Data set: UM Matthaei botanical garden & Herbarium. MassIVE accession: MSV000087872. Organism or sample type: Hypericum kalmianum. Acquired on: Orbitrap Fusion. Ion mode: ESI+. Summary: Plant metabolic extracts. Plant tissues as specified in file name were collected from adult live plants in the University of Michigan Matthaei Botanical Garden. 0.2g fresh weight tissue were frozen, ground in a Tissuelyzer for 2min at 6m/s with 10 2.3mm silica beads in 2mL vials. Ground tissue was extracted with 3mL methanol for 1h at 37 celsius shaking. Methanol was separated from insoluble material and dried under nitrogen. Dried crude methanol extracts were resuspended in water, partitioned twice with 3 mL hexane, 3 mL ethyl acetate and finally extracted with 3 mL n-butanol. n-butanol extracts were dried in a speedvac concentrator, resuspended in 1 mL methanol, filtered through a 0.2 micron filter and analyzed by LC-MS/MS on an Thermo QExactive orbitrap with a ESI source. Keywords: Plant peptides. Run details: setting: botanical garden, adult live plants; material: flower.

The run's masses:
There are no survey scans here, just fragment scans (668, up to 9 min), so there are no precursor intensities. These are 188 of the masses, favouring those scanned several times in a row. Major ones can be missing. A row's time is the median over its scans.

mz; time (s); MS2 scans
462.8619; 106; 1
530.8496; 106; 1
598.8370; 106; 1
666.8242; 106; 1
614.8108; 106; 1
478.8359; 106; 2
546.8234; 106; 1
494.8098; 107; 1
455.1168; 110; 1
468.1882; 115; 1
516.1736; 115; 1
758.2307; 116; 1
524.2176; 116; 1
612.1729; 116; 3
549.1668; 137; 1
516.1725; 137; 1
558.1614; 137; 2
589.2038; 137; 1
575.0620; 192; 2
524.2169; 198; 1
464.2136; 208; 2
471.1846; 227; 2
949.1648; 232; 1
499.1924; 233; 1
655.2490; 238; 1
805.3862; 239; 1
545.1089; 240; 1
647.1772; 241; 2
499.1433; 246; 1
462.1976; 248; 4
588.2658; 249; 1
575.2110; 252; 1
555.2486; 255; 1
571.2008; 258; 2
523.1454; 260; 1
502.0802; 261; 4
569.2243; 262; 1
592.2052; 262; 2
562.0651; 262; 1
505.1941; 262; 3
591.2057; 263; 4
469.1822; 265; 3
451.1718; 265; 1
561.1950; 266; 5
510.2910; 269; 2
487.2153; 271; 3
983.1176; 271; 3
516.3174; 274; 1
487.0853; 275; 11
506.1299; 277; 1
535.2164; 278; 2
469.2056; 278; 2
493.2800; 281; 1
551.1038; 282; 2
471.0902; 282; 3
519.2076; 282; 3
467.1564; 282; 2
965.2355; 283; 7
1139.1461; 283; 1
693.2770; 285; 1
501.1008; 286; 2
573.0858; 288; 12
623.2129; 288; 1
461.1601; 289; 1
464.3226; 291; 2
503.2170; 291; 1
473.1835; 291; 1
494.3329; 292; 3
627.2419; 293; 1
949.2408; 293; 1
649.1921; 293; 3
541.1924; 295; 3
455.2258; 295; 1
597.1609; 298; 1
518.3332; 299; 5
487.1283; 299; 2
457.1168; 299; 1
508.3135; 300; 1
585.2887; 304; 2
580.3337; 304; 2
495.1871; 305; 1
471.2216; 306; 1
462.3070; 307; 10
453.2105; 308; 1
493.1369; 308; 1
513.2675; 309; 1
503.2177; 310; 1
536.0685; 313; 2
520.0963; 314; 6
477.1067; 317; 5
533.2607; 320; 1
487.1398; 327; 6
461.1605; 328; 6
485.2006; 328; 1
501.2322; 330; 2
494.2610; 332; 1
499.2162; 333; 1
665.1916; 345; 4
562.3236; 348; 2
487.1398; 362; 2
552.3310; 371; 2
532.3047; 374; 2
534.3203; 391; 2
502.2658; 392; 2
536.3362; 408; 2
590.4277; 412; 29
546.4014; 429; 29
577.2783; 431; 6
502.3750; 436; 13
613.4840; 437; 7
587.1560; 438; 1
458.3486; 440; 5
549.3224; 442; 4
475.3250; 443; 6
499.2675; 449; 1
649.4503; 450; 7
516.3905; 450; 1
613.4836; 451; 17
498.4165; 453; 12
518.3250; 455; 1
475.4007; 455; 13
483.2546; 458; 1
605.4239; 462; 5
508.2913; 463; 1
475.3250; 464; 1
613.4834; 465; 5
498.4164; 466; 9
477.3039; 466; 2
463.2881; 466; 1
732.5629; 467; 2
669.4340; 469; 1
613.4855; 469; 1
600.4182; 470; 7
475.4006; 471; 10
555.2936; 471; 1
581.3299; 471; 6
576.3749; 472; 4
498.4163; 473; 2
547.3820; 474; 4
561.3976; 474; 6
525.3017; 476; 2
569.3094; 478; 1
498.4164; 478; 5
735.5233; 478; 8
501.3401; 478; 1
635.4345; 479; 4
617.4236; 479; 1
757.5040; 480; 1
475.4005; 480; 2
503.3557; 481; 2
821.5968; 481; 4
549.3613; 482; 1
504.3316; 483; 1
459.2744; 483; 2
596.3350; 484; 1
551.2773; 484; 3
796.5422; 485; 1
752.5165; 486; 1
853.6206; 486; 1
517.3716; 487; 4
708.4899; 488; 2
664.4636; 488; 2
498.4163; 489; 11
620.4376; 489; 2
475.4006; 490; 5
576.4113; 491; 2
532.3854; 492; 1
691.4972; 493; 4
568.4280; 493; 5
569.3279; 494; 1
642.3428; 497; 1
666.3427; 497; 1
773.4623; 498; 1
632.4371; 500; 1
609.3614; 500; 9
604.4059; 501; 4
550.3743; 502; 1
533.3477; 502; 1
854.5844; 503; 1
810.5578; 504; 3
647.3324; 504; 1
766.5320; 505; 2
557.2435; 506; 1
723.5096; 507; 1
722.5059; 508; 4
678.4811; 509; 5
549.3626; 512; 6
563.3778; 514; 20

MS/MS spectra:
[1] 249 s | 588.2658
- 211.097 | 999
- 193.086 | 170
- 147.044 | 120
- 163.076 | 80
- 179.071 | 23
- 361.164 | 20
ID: Tentatively COc1cc(C(O)C(CO)Oc2c(OC)cc(CCCO)cc2OC)ccc1OC1OC(CO)C(O)C(O)C1O or a related isomer (C27H38O13, [M+NH4]+).
Peaks:
  211.097 C11H15O4+
  193.086 C11H13O3+
  163.076 C10H11O2+
  147.044 C9H7O2+

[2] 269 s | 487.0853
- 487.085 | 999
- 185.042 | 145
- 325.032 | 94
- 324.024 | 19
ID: Tentatively Hyperoside, O=c1c(OC2OC(CO)C(O)C(O)C2O)c(-c2ccc(O)c(O)c2)oc2cc(O)cc(O)c12 or a related isomer (C21H20O12, [M+Na]+).
Peaks:
  487.085 C21H20NaO12+ (precursor)
  325.032 C15H10NaO7+
  324.024 C15H9NaO7+•
  185.042 C6H10NaO5+

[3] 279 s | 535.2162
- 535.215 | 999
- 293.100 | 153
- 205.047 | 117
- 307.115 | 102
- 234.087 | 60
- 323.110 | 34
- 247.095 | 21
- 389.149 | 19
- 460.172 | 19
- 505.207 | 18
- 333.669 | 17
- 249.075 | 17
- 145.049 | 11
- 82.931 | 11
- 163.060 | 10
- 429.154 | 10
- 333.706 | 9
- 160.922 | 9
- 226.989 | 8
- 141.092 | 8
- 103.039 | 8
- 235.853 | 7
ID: Likely COc1cc(C(O)C(CO)Oc2c(OC)cc(CCCO)cc2OC)cc(OC)c1OC(CO)CO (C25H36O11, [M+Na]+).
Structure candidates for C25H36O11 [M+Na]+, most likely first:
  COc1cc(C(O)C(CO)Oc2c(OC)cc(CCCO)cc2OC)cc(OC)c1OC(CO)CO, p=70%
  not listed, p=30%
Peaks:
  535.215 C25H36NaO11+ (precursor)
  505.207 C24H34NaO10+ (loss of CH2O)
  323.110 C14H20NaO7+
  307.115 C14H20NaO6+
  293.100 C13H18NaO6+
  249.075 C11H14NaO5+
  247.095 C12H16NaO4+
  234.087 C11H15NaO4+•
  205.047 C9H10NaO4+
  163.060 C6H11O5+
  145.049 C6H9O4+
  141.092 C8H13O2+
  103.039 C4H7O3+

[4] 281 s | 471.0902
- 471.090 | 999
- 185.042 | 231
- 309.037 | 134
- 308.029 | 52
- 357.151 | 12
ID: [M+Na]+ of C21H20O11; probably Kaempferol-3-O-glucoside, O=c1c(OC2OC(CO)C(O)C(O)C2O)c(-c2ccc(O)cc2)oc2cc(O)cc(O)c12 or a near isomer.
Peaks:
  471.090 C21H20NaO11+ (precursor)
  309.037 C15H10NaO6+
  308.029 C15H9NaO6+•
  185.042 C6H10NaO5+

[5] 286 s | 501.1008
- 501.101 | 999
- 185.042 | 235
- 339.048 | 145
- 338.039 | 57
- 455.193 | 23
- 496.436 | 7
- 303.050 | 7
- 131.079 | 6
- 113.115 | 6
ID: Tentatively Isorhamnetin-3-O-glucoside, COc1cc(-c2oc3cc(O)cc(O)c3c(=O)c2OC2OC(CO)C(O)C(O)C2O)ccc1O or a related isomer (C22H22O12, [M+Na]+). Likely class: Flavonoids.
Peaks:
  501.101 C22H22NaO12+ (precursor)
  339.048 C16H12NaO7+
  338.039 C16H11NaO7+•
  185.042 C6H10NaO5+

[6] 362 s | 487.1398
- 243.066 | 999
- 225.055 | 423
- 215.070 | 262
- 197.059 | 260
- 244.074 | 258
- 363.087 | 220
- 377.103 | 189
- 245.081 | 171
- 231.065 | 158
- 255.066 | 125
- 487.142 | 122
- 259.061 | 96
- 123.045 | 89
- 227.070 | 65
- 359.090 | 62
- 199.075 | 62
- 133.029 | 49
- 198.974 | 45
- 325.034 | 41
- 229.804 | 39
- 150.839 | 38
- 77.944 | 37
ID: Tentatively cassigarol E, Oc1cc(O)cc(C=Cc2ccc3c(c2)OC(c2ccc(O)c(O)c2)C(c2cc(O)cc(O)c2)O3)c1 or a related isomer (C28H22O8, [M+H]+).
Structure candidates for C28H22O8 [M+H]+, most likely first:
  cassigarol E, Oc1cc(O)cc(C=Cc2ccc3c(c2)OC(c2ccc(O)c(O)c2)C(c2cc(O)cc(O)c2)O3)c1, p=20%
  Maackin, Oc1cc(O)cc(C=Cc2ccc3c(c2)OC(c2cc(O)cc(O)c2)C(c2ccc(O)c(O)c2)O3)c1, p=10%
  not listed, p=70%
Peaks:
  487.142 C28H23O8+ (precursor)
  377.103 C22H17O6+
  363.087 C21H15O6+
  359.090 C22H15O5+
  325.034 C17H9O7+
  259.061 C14H11O5+
  255.066 C15H11O4+
  245.081 C14H13O4+
  244.074 C14H12O4+•
  243.066 C14H11O4+
  231.065 C13H11O4+
  227.070 C14H11O3+
  225.055 C14H9O3+
  215.070 C13H11O3+
  199.075 C13H11O2+
  197.059 C13H9O2+
  133.029 C8H5O2+
  123.045 C7H7O2+

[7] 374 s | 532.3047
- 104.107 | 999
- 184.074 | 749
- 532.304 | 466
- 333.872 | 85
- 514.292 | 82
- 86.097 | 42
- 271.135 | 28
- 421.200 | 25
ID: Probably PC 18:3, C26H46NO8P, as [M+H]+.
Peaks:
  532.304 C26H47NO8P+ (precursor)
  514.292 C26H45NO7P+ (loss of H2O)
  184.074 C5H15NO4P+
  104.107 C5H14NO+
  86.097 C5H12N+

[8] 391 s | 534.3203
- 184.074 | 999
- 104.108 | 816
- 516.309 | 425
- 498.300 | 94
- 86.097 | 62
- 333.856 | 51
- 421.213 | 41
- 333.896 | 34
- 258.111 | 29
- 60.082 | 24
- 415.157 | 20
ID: Probably PC 18:2, C26H48NO8P, as [M+H]+.
Peaks:
  516.309 C26H47NO7P+ (loss of H2O)
  498.300 C26H45NO6P+ (loss of 2 H2O)
  421.213 C23H34O5P+
  184.074 C5H15NO4P+
  104.108 C5H14NO+
  86.097 C5H12N+

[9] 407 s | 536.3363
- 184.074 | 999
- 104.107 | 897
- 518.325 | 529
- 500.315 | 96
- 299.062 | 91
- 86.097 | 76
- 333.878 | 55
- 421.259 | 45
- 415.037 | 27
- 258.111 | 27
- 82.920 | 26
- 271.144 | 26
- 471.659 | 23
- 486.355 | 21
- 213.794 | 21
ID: A weak lead: LPC 18:2;O, C26H50NO8P, [M+H]+.
Peaks:
  518.325 C26H49NO7P+ (loss of H2O)
  500.315 C26H47NO6P+ (loss of 2 H2O)
  184.074 C5H15NO4P+
  104.107 C5H14NO+
  86.097 C5H12N+

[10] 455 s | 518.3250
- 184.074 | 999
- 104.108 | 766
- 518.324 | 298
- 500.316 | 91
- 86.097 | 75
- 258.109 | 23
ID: Level 3: LPC 18:3 | C26H48NO7P | [M+H]+. Double-bond position and branching are not determined.
Peaks:
  518.324 C26H49NO7P+ (precursor)
  500.316 C26H47NO6P+ (loss of H2O)
  184.074 C5H15NO4P+
  104.108 C5H14NO+
  86.097 C5H12N+

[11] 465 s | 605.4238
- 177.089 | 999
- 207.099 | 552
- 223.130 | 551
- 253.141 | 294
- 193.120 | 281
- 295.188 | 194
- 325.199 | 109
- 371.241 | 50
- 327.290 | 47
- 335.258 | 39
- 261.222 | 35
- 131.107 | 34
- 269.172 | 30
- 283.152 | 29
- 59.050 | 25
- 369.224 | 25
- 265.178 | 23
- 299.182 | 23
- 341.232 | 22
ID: [M+Na]+ of C30H62O10; probably Polidocanol, CCCCCCCCCCCCOCCOCCOCCOCCOCCOCCOCCOCCOCCO or a near isomer. This ion alone may not settle the call.
Peaks:
  371.241 C18H36NaO6+
  327.290 C20H39O3+

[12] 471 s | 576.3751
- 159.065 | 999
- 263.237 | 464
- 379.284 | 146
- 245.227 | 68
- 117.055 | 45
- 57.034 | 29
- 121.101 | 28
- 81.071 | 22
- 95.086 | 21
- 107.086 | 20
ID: Tentatively 2,3-diacetyloxypropyl 9,10-diacetyloxyoctadecanoate, CCCCCCCCC(OC(C)=O)C(CCCCCCCC(=O)OCC(COC(C)=O)OC(C)=O)OC(C)=O or a related isomer (C29H50O10, [M+NH4]+).
Structure candidates for C29H50O10 [M+NH4]+, most likely first:
  2,3-diacetyloxypropyl 9,10-diacetyloxyoctadecanoate, CCCCCCCCC(OC(C)=O)C(CCCCCCCC(=O)OCC(COC(C)=O)OC(C)=O)OC(C)=O, p=11%
  1,3-diacetyloxypropan-2-yl 9,10-diacetyloxyoctadecanoate, CCCCCCCCC(OC(C)=O)C(CCCCCCCC(=O)OC(COC(C)=O)COC(C)=O)OC(C)=O, p=3%
  not listed, p=86%
Peaks:
  379.284 C23H39O4+
  263.237 C18H31O+
  245.227 C18H29+
  159.065 C7H11O4+
  117.055 C5H9O3+

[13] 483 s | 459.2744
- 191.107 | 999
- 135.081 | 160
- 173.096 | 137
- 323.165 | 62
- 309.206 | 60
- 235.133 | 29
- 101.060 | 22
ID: Likely CCCCOCCOCC(O)COc1ccc(C(C)(C)c2ccc(OCC3CO3)cc2)cc1 (C27H38O6, [M+H]+).
Structure candidates for C27H38O6 [M+H]+, most likely first:
  CCCCOCCOCC(O)COc1ccc(C(C)(C)c2ccc(OCC3CO3)cc2)cc1, p=71%
  not listed, p=29%
Peaks:
  309.206 C18H29O4+ (*C(C)(C)c1ccc(OCC(O)COCCOCCCC)cc1)
  191.107 C12H15O2+ (*C(C)(C)c1ccc(OCC2CO2)cc1)
  173.096 C12H13O+
  135.081 C9H11O+

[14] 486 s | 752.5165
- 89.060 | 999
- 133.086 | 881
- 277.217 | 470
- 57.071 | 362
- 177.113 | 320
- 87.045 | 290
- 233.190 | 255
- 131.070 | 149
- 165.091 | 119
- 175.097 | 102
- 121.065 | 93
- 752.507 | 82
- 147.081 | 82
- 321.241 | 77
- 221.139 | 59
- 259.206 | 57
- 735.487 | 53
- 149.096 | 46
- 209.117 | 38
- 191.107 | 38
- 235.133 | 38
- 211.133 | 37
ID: Likely CC(C)(C)CC(C)(C)c1ccc(OCCOCCOCCOCCOCCOCCOCCOCCOCCOCCOCCOCCO)cc1 (C38H70O13, [M+NH4]+). Likely class: Benzene and substituted derivatives.
Structure candidates for C38H70O13 [M+NH4]+, most likely first:
  CC(C)(C)CC(C)(C)c1ccc(OCCOCCOCCOCCOCCOCCOCCOCCOCCOCCOCCOCCO)cc1, p=74%
  CCCCCCCCc1ccc(OCCOCCOCCOCCOCCOCCOCCOCCOCCOCCOCCOCCO)cc1, p=4%
  not listed, p=22%
Peaks:
  735.487 C38H71O13+ (loss of NH3)
  277.217 C18H29O2+ (*CCOCCOc1ccc(C(C)(C)CC(C)(C)C)cc1)
  259.206 C18H27O+
  233.190 C16H25O+ (*CCOc1ccc(C(C)(C)CC(C)(C)C)cc1)
  221.139 C10H21O5+ (*CCOCCOCCOCCOCCO)
  177.113 C8H17O4+ (*CCOCCOCCOCCO)
  175.097 C8H15O4+
  165.091 C10H13O2+
  149.096 C10H13O+
  147.081 C10H11O+
  133.086 C6H13O3+ (*CCOCCOCCO)
  131.070 C6H11O3+
  121.065 C8H9O+
  89.060 C4H9O2+ (*CCOCCO)
  87.045 C4H7O2+
  57.071 C4H9+ (*C(C)(C)C)

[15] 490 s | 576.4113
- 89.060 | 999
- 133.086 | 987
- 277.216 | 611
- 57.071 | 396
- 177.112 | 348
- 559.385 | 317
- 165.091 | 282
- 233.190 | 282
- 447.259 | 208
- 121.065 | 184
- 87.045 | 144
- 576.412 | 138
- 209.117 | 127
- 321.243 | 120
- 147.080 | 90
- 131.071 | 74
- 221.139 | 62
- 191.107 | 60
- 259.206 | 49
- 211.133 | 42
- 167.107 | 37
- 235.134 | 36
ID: Tentatively Anapoe-X-114, CC(C)(C)CC(C)(C)c1ccc(OCCOCCOCCOCCOCCOCCOCCOCCO)cc1 (C30H54O9, [M+NH4]+).
Structure candidates for C30H54O9 [M+NH4]+, most likely first:
  Anapoe-X-114, CC(C)(C)CC(C)(C)c1ccc(OCCOCCOCCOCCOCCOCCOCCOCCO)cc1, p=54%
  CCCCCCCCc1ccc(OCCOCCOCCOCCOCCOCCOCCOCCO)cc1, p=11%
  not listed, p=35%
Peaks:
  576.412 C30H58NO9+ (precursor)
  559.385 C30H55O9+ (loss of NH3)
  447.259 C22H39O9+
  277.216 C18H29O2+
  259.206 C18H27O+
  233.190 C16H25O+
  221.139 C10H21O5+
  211.133 C12H19O3+
  209.117 C12H17O3+
  191.107 C12H15O2+
  177.112 C8H17O4+
  165.091 C10H13O2+
  147.080 C10H11O+
  133.086 C6H13O3+
  131.071 C6H11O3+
  121.065 C8H9O+
  89.060 C4H9O2+
  87.045 C4H7O2+
  57.071 C4H9+

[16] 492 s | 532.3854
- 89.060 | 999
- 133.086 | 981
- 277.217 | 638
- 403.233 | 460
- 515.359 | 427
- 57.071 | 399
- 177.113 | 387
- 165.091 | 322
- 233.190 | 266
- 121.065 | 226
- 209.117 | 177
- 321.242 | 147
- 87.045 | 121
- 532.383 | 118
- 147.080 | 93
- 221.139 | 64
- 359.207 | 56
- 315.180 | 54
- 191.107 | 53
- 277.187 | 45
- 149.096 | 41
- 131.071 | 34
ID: Likely CC(C)(C)CC(C)(C)c1ccc(OCCOCCOCCOCCOCCOCCOCCO)cc1 (C28H50O8, [M+NH4]+).
Structure candidates for C28H50O8 [M+NH4]+, most likely first:
  CC(C)(C)CC(C)(C)c1ccc(OCCOCCOCCOCCOCCOCCOCCO)cc1, p=79%
  not listed, p=21%
Peaks:
  532.383 C28H54NO8+ (precursor)
  515.359 C28H51O8+ (loss of NH3)
  403.233 C20H35O8+ (*c1ccc(OCCOCCOCCOCCOCCOCCOCCO)cc1)
  359.207 C18H31O7+
  315.180 C16H27O6+
  277.217 C18H29O2+ (*CCOCCOc1ccc(C(C)(C)CC(C)(C)C)cc1)
  233.190 C16H25O+ (*CCOc1ccc(C(C)(C)CC(C)(C)C)cc1)
  209.117 C12H17O3+
  191.107 C12H15O2+
  165.091 C10H13O2+
  149.096 C10H13O+
  147.080 C10H11O+
  121.065 C8H9O+
  87.045 C4H7O2+
  57.071 C4H9+ (*C(C)(C)C)

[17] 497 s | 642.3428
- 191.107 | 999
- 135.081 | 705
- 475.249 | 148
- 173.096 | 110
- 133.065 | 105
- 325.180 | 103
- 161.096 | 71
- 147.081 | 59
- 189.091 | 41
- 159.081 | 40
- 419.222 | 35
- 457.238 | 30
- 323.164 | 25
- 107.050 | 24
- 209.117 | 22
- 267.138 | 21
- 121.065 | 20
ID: Likely CC(C)(c1ccc(OCC(O)COc2ccc(C(C)(C)c3ccc(OCC4CO4)cc3)cc2)cc1)c1ccc(OCC2CO2)cc1 (C39H44O7, [M+NH4]+).
Structure candidates for C39H44O7 [M+NH4]+, most likely first:
  CC(C)(c1ccc(OCC(O)COc2ccc(C(C)(C)c3ccc(OCC4CO4)cc3)cc2)cc1)c1ccc(OCC2CO2)cc1, p=70%
  not listed, p=30%
Peaks:
  475.249 C30H35O5+
  325.180 C21H25O3+
  191.107 C12H15O2+ (*C(C)(C)c1ccc(OCC2CO2)cc1)
  189.091 C12H13O2+
  173.096 C12H13O+
  161.096 C11H13O+
  159.081 C11H11O+
  147.081 C10H11O+
  135.081 C9H11O+
  133.065 C9H9O+

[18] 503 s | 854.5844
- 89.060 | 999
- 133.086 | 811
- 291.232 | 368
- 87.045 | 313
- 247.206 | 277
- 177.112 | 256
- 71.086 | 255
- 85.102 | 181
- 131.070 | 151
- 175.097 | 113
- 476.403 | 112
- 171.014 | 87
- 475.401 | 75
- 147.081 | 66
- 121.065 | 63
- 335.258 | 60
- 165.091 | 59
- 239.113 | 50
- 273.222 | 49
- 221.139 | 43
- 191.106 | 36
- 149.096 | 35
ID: Tentatively CCCCCCCCCc1ccc(OCCOCCOCCOCCOCCOCCOCCOCCOCCOCCOCCOCCOCCOCCO)cc1 or a related isomer (C43H80O15, [M+NH4]+).
Structure candidates for C43H80O15 [M+NH4]+, most likely first:
  CCCCCCCCCc1ccc(OCCOCCOCCOCCOCCOCCOCCOCCOCCOCCOCCOCCOCCOCCO)cc1, p=33%
  CCC(C)CCC(CC)c1ccc(OCCOCCOCCOCCOCCOCCOCCOCCOCCOCCOCCOCCOCCOCCO)cc1, p=6%
  CCCCCCC(C)(C)c1ccc(OCCOCCOCCOCCOCCOCCOCCOCCOCCOCCOCCOCCOCCOCCO)cc1, p=4%
  not listed, p=57%
Peaks:
  475.401 C27H55O6+
  335.258 C21H35O3+
  291.232 C19H31O2+
  273.222 C19H29O+
  247.206 C17H27O+
  239.113 C9H19O7+
  221.139 C10H21O5+
  177.112 C8H17O4+
  175.097 C8H15O4+
  165.091 C10H13O2+
  147.081 C10H11O+
  133.086 C6H13O3+
  131.070 C6H11O3+
  121.065 C8H9O+
  89.060 C4H9O2+
  87.045 C4H7O2+
  85.102 C6H13+
  71.086 C5H11+

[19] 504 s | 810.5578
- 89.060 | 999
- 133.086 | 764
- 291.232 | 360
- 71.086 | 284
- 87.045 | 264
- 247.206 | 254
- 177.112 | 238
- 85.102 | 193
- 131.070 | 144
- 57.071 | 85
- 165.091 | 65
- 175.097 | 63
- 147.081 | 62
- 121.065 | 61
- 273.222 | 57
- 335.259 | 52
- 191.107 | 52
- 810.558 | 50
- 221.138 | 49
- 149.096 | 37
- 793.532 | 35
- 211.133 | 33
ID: Tentatively CCCCCCCCCc1ccc(OCCOCCOCCOCCOCCOCCOCCOCCOCCOCCOCCOCCOCCO)cc1 or a related isomer (C41H76O14, [M+NH4]+).
Structure candidates for C41H76O14 [M+NH4]+, most likely first:
  CCCCCCCCCc1ccc(OCCOCCOCCOCCOCCOCCOCCOCCOCCOCCOCCOCCOCCO)cc1, p=23%
  CCCCCCC(C)(C)c1ccc(OCCOCCOCCOCCOCCOCCOCCOCCOCCOCCOCCOCCOCCO)cc1, p=5%
  CCC(C)CCC(CC)c1ccc(OCCOCCOCCOCCOCCOCCOCCOCCOCCOCCOCCOCCOCCO)cc1, p=5%
  CCCCCC(C)(CC)c1ccc(OCCOCCOCCOCCOCCOCCOCCOCCOCCOCCOCCOCCOCCO)cc1, p=3%
  not listed, p=64%
Peaks:
  810.558 C41H80NO14+ (precursor)
  335.259 C21H35O3+
  291.232 C19H31O2+
  273.222 C19H29O+
  247.206 C17H27O+
  221.138 C10H21O5+
  191.107 C12H15O2+
  177.112 C8H17O4+
  175.097 C8H15O4+
  165.091 C10H13O2+
  147.081 C10H11O+
  133.086 C6H13O3+
  131.070 C6H11O3+
  121.065 C8H9O+
  89.060 C4H9O2+
  87.045 C4H7O2+
  85.102 C6H13+
  71.086 C5H11+
  57.071 C4H9+

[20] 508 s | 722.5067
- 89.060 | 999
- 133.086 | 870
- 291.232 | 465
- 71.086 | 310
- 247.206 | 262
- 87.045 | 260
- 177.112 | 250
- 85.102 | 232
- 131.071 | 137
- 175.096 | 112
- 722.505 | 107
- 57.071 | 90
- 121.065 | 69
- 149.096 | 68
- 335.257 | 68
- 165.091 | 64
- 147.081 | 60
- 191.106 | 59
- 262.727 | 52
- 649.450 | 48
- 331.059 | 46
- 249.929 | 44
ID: Tentatively CCCCCCCCCc1ccc(OCCOCCOCCOCCOCCOCCOCCOCCOCCOCCOCCO)cc1 or a related isomer (C37H68O12, [M+NH4]+). Likely class: Phenol ethers.
Structure candidates for C37H68O12 [M+NH4]+, most likely first:
  CCCCCCCCCc1ccc(OCCOCCOCCOCCOCCOCCOCCOCCOCCOCCOCCO)cc1, p=37%
  CCCCCCC(C)(C)c1ccc(OCCOCCOCCOCCOCCOCCOCCOCCOCCOCCOCCO)cc1, p=11%
  CCC(C)CCC(CC)c1ccc(OCCOCCOCCOCCOCCOCCOCCOCCOCCOCCOCCO)cc1, p=6%
  not listed, p=46%
Peaks:
  722.505 C37H72NO12+ (precursor)
  649.450 C34H65O11+ (loss of C3H7NO)
  335.257 C21H35O3+
  291.232 C19H31O2+
  247.206 C17H27O+
  191.106 C12H15O2+
  177.112 C8H17O4+
  165.091 C10H13O2+
  149.096 C10H13O+
  147.081 C10H11O+
  133.086 C6H13O3+
  131.071 C6H11O3+
  121.065 C8H9O+
  89.060 C4H9O2+
  87.045 C4H7O2+
  85.102 C6H13+
  71.086 C5H11+
  57.071 C4H9+

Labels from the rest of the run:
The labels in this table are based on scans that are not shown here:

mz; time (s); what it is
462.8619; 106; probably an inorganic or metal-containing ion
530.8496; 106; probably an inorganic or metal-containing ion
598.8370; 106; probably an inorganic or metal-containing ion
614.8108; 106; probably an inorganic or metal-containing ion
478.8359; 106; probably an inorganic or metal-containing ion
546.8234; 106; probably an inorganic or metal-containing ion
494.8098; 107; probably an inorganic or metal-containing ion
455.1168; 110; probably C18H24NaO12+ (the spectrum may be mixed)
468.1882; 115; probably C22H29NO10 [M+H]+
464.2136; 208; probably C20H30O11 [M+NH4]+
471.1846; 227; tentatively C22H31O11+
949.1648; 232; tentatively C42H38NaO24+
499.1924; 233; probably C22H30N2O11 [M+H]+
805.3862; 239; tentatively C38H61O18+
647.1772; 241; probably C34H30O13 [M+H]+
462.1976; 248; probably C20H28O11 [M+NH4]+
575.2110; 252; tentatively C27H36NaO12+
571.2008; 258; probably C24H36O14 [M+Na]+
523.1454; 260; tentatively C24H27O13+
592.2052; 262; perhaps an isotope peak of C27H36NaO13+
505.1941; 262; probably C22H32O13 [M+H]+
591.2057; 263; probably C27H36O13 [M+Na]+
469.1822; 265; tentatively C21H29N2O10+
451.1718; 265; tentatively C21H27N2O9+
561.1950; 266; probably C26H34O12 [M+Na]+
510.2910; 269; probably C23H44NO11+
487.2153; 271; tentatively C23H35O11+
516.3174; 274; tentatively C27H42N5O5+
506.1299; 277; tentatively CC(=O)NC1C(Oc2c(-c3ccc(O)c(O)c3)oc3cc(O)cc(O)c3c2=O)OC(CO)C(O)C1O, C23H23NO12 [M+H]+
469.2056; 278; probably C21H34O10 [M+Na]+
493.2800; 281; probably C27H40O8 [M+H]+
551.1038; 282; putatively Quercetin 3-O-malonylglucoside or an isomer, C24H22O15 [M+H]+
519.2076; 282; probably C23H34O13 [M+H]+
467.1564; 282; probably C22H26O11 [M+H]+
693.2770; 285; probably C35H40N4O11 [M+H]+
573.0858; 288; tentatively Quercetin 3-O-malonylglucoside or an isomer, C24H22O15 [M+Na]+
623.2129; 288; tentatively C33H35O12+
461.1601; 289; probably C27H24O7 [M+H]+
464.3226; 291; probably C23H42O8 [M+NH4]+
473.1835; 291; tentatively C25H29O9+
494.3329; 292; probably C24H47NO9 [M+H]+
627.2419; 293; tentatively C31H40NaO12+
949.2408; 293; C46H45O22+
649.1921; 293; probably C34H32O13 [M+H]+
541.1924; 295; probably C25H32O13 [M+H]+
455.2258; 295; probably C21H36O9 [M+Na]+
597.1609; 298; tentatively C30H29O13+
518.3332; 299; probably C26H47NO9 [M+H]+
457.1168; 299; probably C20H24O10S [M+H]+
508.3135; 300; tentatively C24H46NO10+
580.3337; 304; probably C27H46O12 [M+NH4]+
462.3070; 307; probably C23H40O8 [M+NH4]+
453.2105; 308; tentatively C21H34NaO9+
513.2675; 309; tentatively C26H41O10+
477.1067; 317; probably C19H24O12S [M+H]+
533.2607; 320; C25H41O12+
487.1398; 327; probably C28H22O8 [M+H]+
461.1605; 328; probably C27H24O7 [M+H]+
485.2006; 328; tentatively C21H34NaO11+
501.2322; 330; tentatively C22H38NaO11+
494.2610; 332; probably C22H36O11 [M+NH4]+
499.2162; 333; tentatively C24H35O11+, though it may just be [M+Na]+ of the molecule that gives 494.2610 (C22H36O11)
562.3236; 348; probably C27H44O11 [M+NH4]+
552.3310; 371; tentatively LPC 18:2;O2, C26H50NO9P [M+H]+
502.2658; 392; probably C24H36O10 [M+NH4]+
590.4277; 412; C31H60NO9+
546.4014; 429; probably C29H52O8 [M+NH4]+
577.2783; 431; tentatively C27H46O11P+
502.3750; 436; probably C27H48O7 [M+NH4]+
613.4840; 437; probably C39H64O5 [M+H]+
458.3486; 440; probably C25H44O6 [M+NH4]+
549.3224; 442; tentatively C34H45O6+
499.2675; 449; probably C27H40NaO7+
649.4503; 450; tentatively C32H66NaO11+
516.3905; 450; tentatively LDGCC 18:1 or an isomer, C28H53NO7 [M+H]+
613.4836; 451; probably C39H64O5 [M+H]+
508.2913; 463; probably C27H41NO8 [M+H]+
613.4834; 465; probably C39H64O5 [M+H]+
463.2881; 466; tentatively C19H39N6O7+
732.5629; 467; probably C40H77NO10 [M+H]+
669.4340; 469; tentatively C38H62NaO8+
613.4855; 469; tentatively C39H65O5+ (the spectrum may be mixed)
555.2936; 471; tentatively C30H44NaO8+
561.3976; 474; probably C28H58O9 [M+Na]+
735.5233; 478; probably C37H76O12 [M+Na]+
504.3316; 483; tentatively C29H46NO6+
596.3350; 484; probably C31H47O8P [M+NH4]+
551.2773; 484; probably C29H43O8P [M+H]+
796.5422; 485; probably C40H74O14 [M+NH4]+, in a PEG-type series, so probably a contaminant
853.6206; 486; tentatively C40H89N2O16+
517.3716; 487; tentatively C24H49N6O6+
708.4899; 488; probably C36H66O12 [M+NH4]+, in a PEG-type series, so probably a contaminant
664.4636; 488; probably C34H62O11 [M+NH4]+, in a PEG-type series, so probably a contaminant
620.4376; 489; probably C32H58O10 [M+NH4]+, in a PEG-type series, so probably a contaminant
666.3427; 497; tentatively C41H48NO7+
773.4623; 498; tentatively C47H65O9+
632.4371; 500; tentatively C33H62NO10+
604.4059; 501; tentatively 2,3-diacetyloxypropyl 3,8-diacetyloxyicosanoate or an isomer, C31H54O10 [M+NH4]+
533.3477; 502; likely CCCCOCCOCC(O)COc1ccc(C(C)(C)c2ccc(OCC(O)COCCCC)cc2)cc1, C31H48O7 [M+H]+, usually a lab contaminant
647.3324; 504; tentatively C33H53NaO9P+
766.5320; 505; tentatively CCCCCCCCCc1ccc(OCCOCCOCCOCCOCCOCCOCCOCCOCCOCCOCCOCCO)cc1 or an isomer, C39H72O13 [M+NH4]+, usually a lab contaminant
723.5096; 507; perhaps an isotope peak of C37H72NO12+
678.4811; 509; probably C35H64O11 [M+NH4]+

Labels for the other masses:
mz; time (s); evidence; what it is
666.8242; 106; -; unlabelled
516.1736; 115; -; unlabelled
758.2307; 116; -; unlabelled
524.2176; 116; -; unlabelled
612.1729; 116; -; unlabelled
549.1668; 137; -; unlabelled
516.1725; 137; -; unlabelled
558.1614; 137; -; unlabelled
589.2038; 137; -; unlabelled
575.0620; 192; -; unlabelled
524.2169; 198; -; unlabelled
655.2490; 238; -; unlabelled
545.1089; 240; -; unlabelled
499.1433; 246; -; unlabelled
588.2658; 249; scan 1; tentatively COc1cc(C(O)C(CO)Oc2c(OC)cc(CCCO)cc2OC)ccc1OC1OC(CO)C(O)C(O)C1O or an isomer, C27H38O13 [M+NH4]+
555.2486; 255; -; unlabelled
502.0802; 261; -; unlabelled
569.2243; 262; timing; probably [M+H]+ of the molecule that gives 591.2057 (C27H36O13)
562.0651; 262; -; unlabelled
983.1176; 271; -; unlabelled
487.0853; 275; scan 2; tentatively Hyperoside or an isomer, C21H20O12 [M+Na]+
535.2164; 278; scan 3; likely COc1cc(C(O)C(CO)Oc2c(OC)cc(CCCO)cc2OC)cc(OC)c1OC(CO)CO, C25H36O11 [M+Na]+
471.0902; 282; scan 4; likely Kaempferol-3-O-glucoside or an isomer, C21H20O11 [M+Na]+
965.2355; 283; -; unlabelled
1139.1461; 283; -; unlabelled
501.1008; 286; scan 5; tentatively Isorhamnetin-3-O-glucoside or an isomer, C22H22O12 [M+Na]+
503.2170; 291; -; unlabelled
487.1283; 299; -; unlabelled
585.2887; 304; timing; probably [M+Na]+ of the molecule that gives 580.3337 (C27H46O12)
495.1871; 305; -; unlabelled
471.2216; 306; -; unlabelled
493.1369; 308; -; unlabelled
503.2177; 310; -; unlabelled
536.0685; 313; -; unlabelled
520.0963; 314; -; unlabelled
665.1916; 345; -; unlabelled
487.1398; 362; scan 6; tentatively cassigarol E or an isomer, C28H22O8 [M+H]+
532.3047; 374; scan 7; likely PC 18:3, C26H46NO8P [M+H]+
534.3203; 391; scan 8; likely PC 18:2, C26H48NO8P [M+H]+
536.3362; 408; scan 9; tentatively LPC 18:2;O, C26H50NO8P [M+H]+
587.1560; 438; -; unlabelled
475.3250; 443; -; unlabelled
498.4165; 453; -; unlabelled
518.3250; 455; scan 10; LPC 18:3, C26H48NO7P [M+H]+
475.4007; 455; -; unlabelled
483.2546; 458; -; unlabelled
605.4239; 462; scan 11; likely Polidocanol or an isomer, C30H62O10 [M+Na]+, usually a lab contaminant
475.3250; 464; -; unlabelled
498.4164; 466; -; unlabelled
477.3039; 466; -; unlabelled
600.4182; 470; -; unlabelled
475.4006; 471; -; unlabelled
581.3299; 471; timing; probably [M+Na]+ of the molecule that gives 576.3749 (C29H50O10)
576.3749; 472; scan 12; tentatively 2,3-diacetyloxypropyl 9,10-diacetyloxyoctadecanoate or an isomer, C29H50O10 [M+NH4]+
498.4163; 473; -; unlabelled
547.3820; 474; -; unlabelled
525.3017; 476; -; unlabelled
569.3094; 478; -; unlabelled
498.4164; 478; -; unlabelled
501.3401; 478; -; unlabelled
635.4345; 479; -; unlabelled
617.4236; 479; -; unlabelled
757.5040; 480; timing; probably [M+2Na-H]+ of the molecule that gives 735.5233 (C37H76O12)
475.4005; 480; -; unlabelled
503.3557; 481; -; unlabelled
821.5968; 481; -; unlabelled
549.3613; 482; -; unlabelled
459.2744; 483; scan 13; likely CCCCOCCOCC(O)COc1ccc(C(C)(C)c2ccc(OCC3CO3)cc2)cc1, C27H38O6 [M+H]+, usually a lab contaminant
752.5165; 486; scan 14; likely CC(C)(C)CC(C)(C)c1ccc(OCCOCCOCCOCCOCCOCCOCCOCCOCCOCCOCCOCCO)cc1, C38H70O13 [M+NH4]+, usually a lab contaminant
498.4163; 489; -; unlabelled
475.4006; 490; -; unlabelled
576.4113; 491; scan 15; tentatively Anapoe-X-114, C30H54O9 [M+NH4]+, usually a lab contaminant
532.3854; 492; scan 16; likely CC(C)(C)CC(C)(C)c1ccc(OCCOCCOCCOCCOCCOCCOCCO)cc1, C28H50O8 [M+NH4]+, usually a lab contaminant
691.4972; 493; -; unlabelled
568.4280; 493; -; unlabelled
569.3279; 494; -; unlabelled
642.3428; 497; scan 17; likely CC(C)(c1ccc(OCC(O)COc2ccc(C(C)(C)c3ccc(OCC4CO4)cc3)cc2)cc1)c1ccc(OCC2CO2)cc1, C39H44O7 [M+NH4]+, usually a lab contaminant
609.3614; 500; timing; probably [M+Na]+ of the molecule that gives 604.4059 (C31H54O10)
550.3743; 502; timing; probably [M+NH4]+ of the molecule that gives 533.3477 (C31H48O7), usually a lab contaminant
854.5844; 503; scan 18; tentatively CCCCCCCCCc1ccc(OCCOCCOCCOCCOCCOCCOCCOCCOCCOCCOCCOCCOCCOCCO)cc1 or an isomer, C43H80O15 [M+NH4]+, usually a lab contaminant
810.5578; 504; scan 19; tentatively CCCCCCCCCc1ccc(OCCOCCOCCOCCOCCOCCOCCOCCOCCOCCOCCOCCOCCO)cc1 or an isomer, C41H76O14 [M+NH4]+, usually a lab contaminant
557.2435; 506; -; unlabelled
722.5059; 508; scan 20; tentatively CCCCCCCCCc1ccc(OCCOCCOCCOCCOCCOCCOCCOCCOCCOCCOCCO)cc1 or an isomer, C37H68O12 [M+NH4]+, usually a lab contaminant
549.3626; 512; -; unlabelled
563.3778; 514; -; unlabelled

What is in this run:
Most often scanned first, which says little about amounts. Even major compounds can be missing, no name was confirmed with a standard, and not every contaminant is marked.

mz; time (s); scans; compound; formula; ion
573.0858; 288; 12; tentatively Quercetin 3-O-malonylglucoside or an isomer; C24H22O15; [M+Na]+
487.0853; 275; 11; tentatively Hyperoside or an isomer; C21H20O12; [M+Na]+
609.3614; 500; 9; tentatively 2,3-diacetyloxypropyl 3,8-diacetyloxyicosanoate or an isomer; C31H54O10; probably [M+Na]+
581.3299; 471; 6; tentatively 2,3-diacetyloxypropyl 9,10-diacetyloxyoctadecanoate or an isomer; C29H50O10; probably [M+Na]+
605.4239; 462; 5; likely Polidocanol or an isomer, usually a lab contaminant; C30H62O10; [M+Na]+
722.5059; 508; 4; tentatively CCCCCCCCCc1ccc(OCCOCCOCCOCCOCCOCCOCCOCCOCCOCCOCCO)cc1 or an isomer, usually a lab contaminant; C37H68O12; [M+NH4]+
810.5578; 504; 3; tentatively CCCCCCCCCc1ccc(OCCOCCOCCOCCOCCOCCOCCOCCOCCOCCOCCOCCOCCO)cc1 or an isomer, usually a lab contaminant; C41H76O14; [M+NH4]+
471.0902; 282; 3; likely Kaempferol-3-O-glucoside or an isomer; C21H20O11; [M+Na]+
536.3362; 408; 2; tentatively LPC 18:2;O; C26H50NO8P; [M+H]+
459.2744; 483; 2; likely CCCCOCCOCC(O)COc1ccc(C(C)(C)c2ccc(OCC3CO3)cc2)cc1, usually a lab contaminant; C27H38O6; [M+H]+
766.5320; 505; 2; tentatively CCCCCCCCCc1ccc(OCCOCCOCCOCCOCCOCCOCCOCCOCCOCCOCCOCCO)cc1 or an isomer, usually a lab contaminant; C39H72O13; [M+NH4]+
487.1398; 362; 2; tentatively cassigarol E or an isomer; C28H22O8; [M+H]+
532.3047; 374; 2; likely PC 18:3; C26H46NO8P; [M+H]+
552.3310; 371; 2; tentatively LPC 18:2;O2; C26H50NO9P; [M+H]+
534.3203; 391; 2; likely PC 18:2; C26H48NO8P; [M+H]+
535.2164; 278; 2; likely COc1cc(C(O)C(CO)Oc2c(OC)cc(CCCO)cc2OC)cc(OC)c1OC(CO)CO; C25H36O11; [M+Na]+
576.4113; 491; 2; tentatively Anapoe-X-114, usually a lab contaminant; C30H54O9; [M+NH4]+
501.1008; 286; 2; tentatively Isorhamnetin-3-O-glucoside or an isomer; C22H22O12; [M+Na]+
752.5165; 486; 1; likely CC(C)(C)CC(C)(C)c1ccc(OCCOCCOCCOCCOCCOCCOCCOCCOCCOCCOCCOCCO)cc1, usually a lab contaminant; C38H70O13; [M+NH4]+
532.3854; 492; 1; likely CC(C)(C)CC(C)(C)c1ccc(OCCOCCOCCOCCOCCOCCOCCO)cc1, usually a lab contaminant; C28H50O8; [M+NH4]+
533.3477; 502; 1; likely CCCCOCCOCC(O)COc1ccc(C(C)(C)c2ccc(OCC(O)COCCCC)cc2)cc1, usually a lab contaminant; C31H48O7; [M+H]+
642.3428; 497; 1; likely CC(C)(c1ccc(OCC(O)COc2ccc(C(C)(C)c3ccc(OCC4CO4)cc3)cc2)cc1)c1ccc(OCC2CO2)cc1, usually a lab contaminant; C39H44O7; [M+NH4]+
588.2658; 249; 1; tentatively COc1cc(C(O)C(CO)Oc2c(OC)cc(CCCO)cc2OC)ccc1OC1OC(CO)C(O)C(O)C1O or an isomer; C27H38O13; [M+NH4]+
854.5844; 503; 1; tentatively CCCCCCCCCc1ccc(OCCOCCOCCOCCOCCOCCOCCOCCOCCOCCOCCOCCOCCOCCO)cc1 or an isomer, usually a lab contaminant; C43H80O15; [M+NH4]+
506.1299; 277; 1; tentatively CC(=O)NC1C(Oc2c(-c3ccc(O)c(O)c3)oc3cc(O)cc(O)c3c2=O)OC(CO)C(O)C1O; C23H23NO12; [M+H]+
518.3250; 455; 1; LPC 18:3; C26H48NO7P; [M+H]+
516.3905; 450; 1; tentatively LDGCC 18:1 or an isomer; C28H53NO7; [M+H]+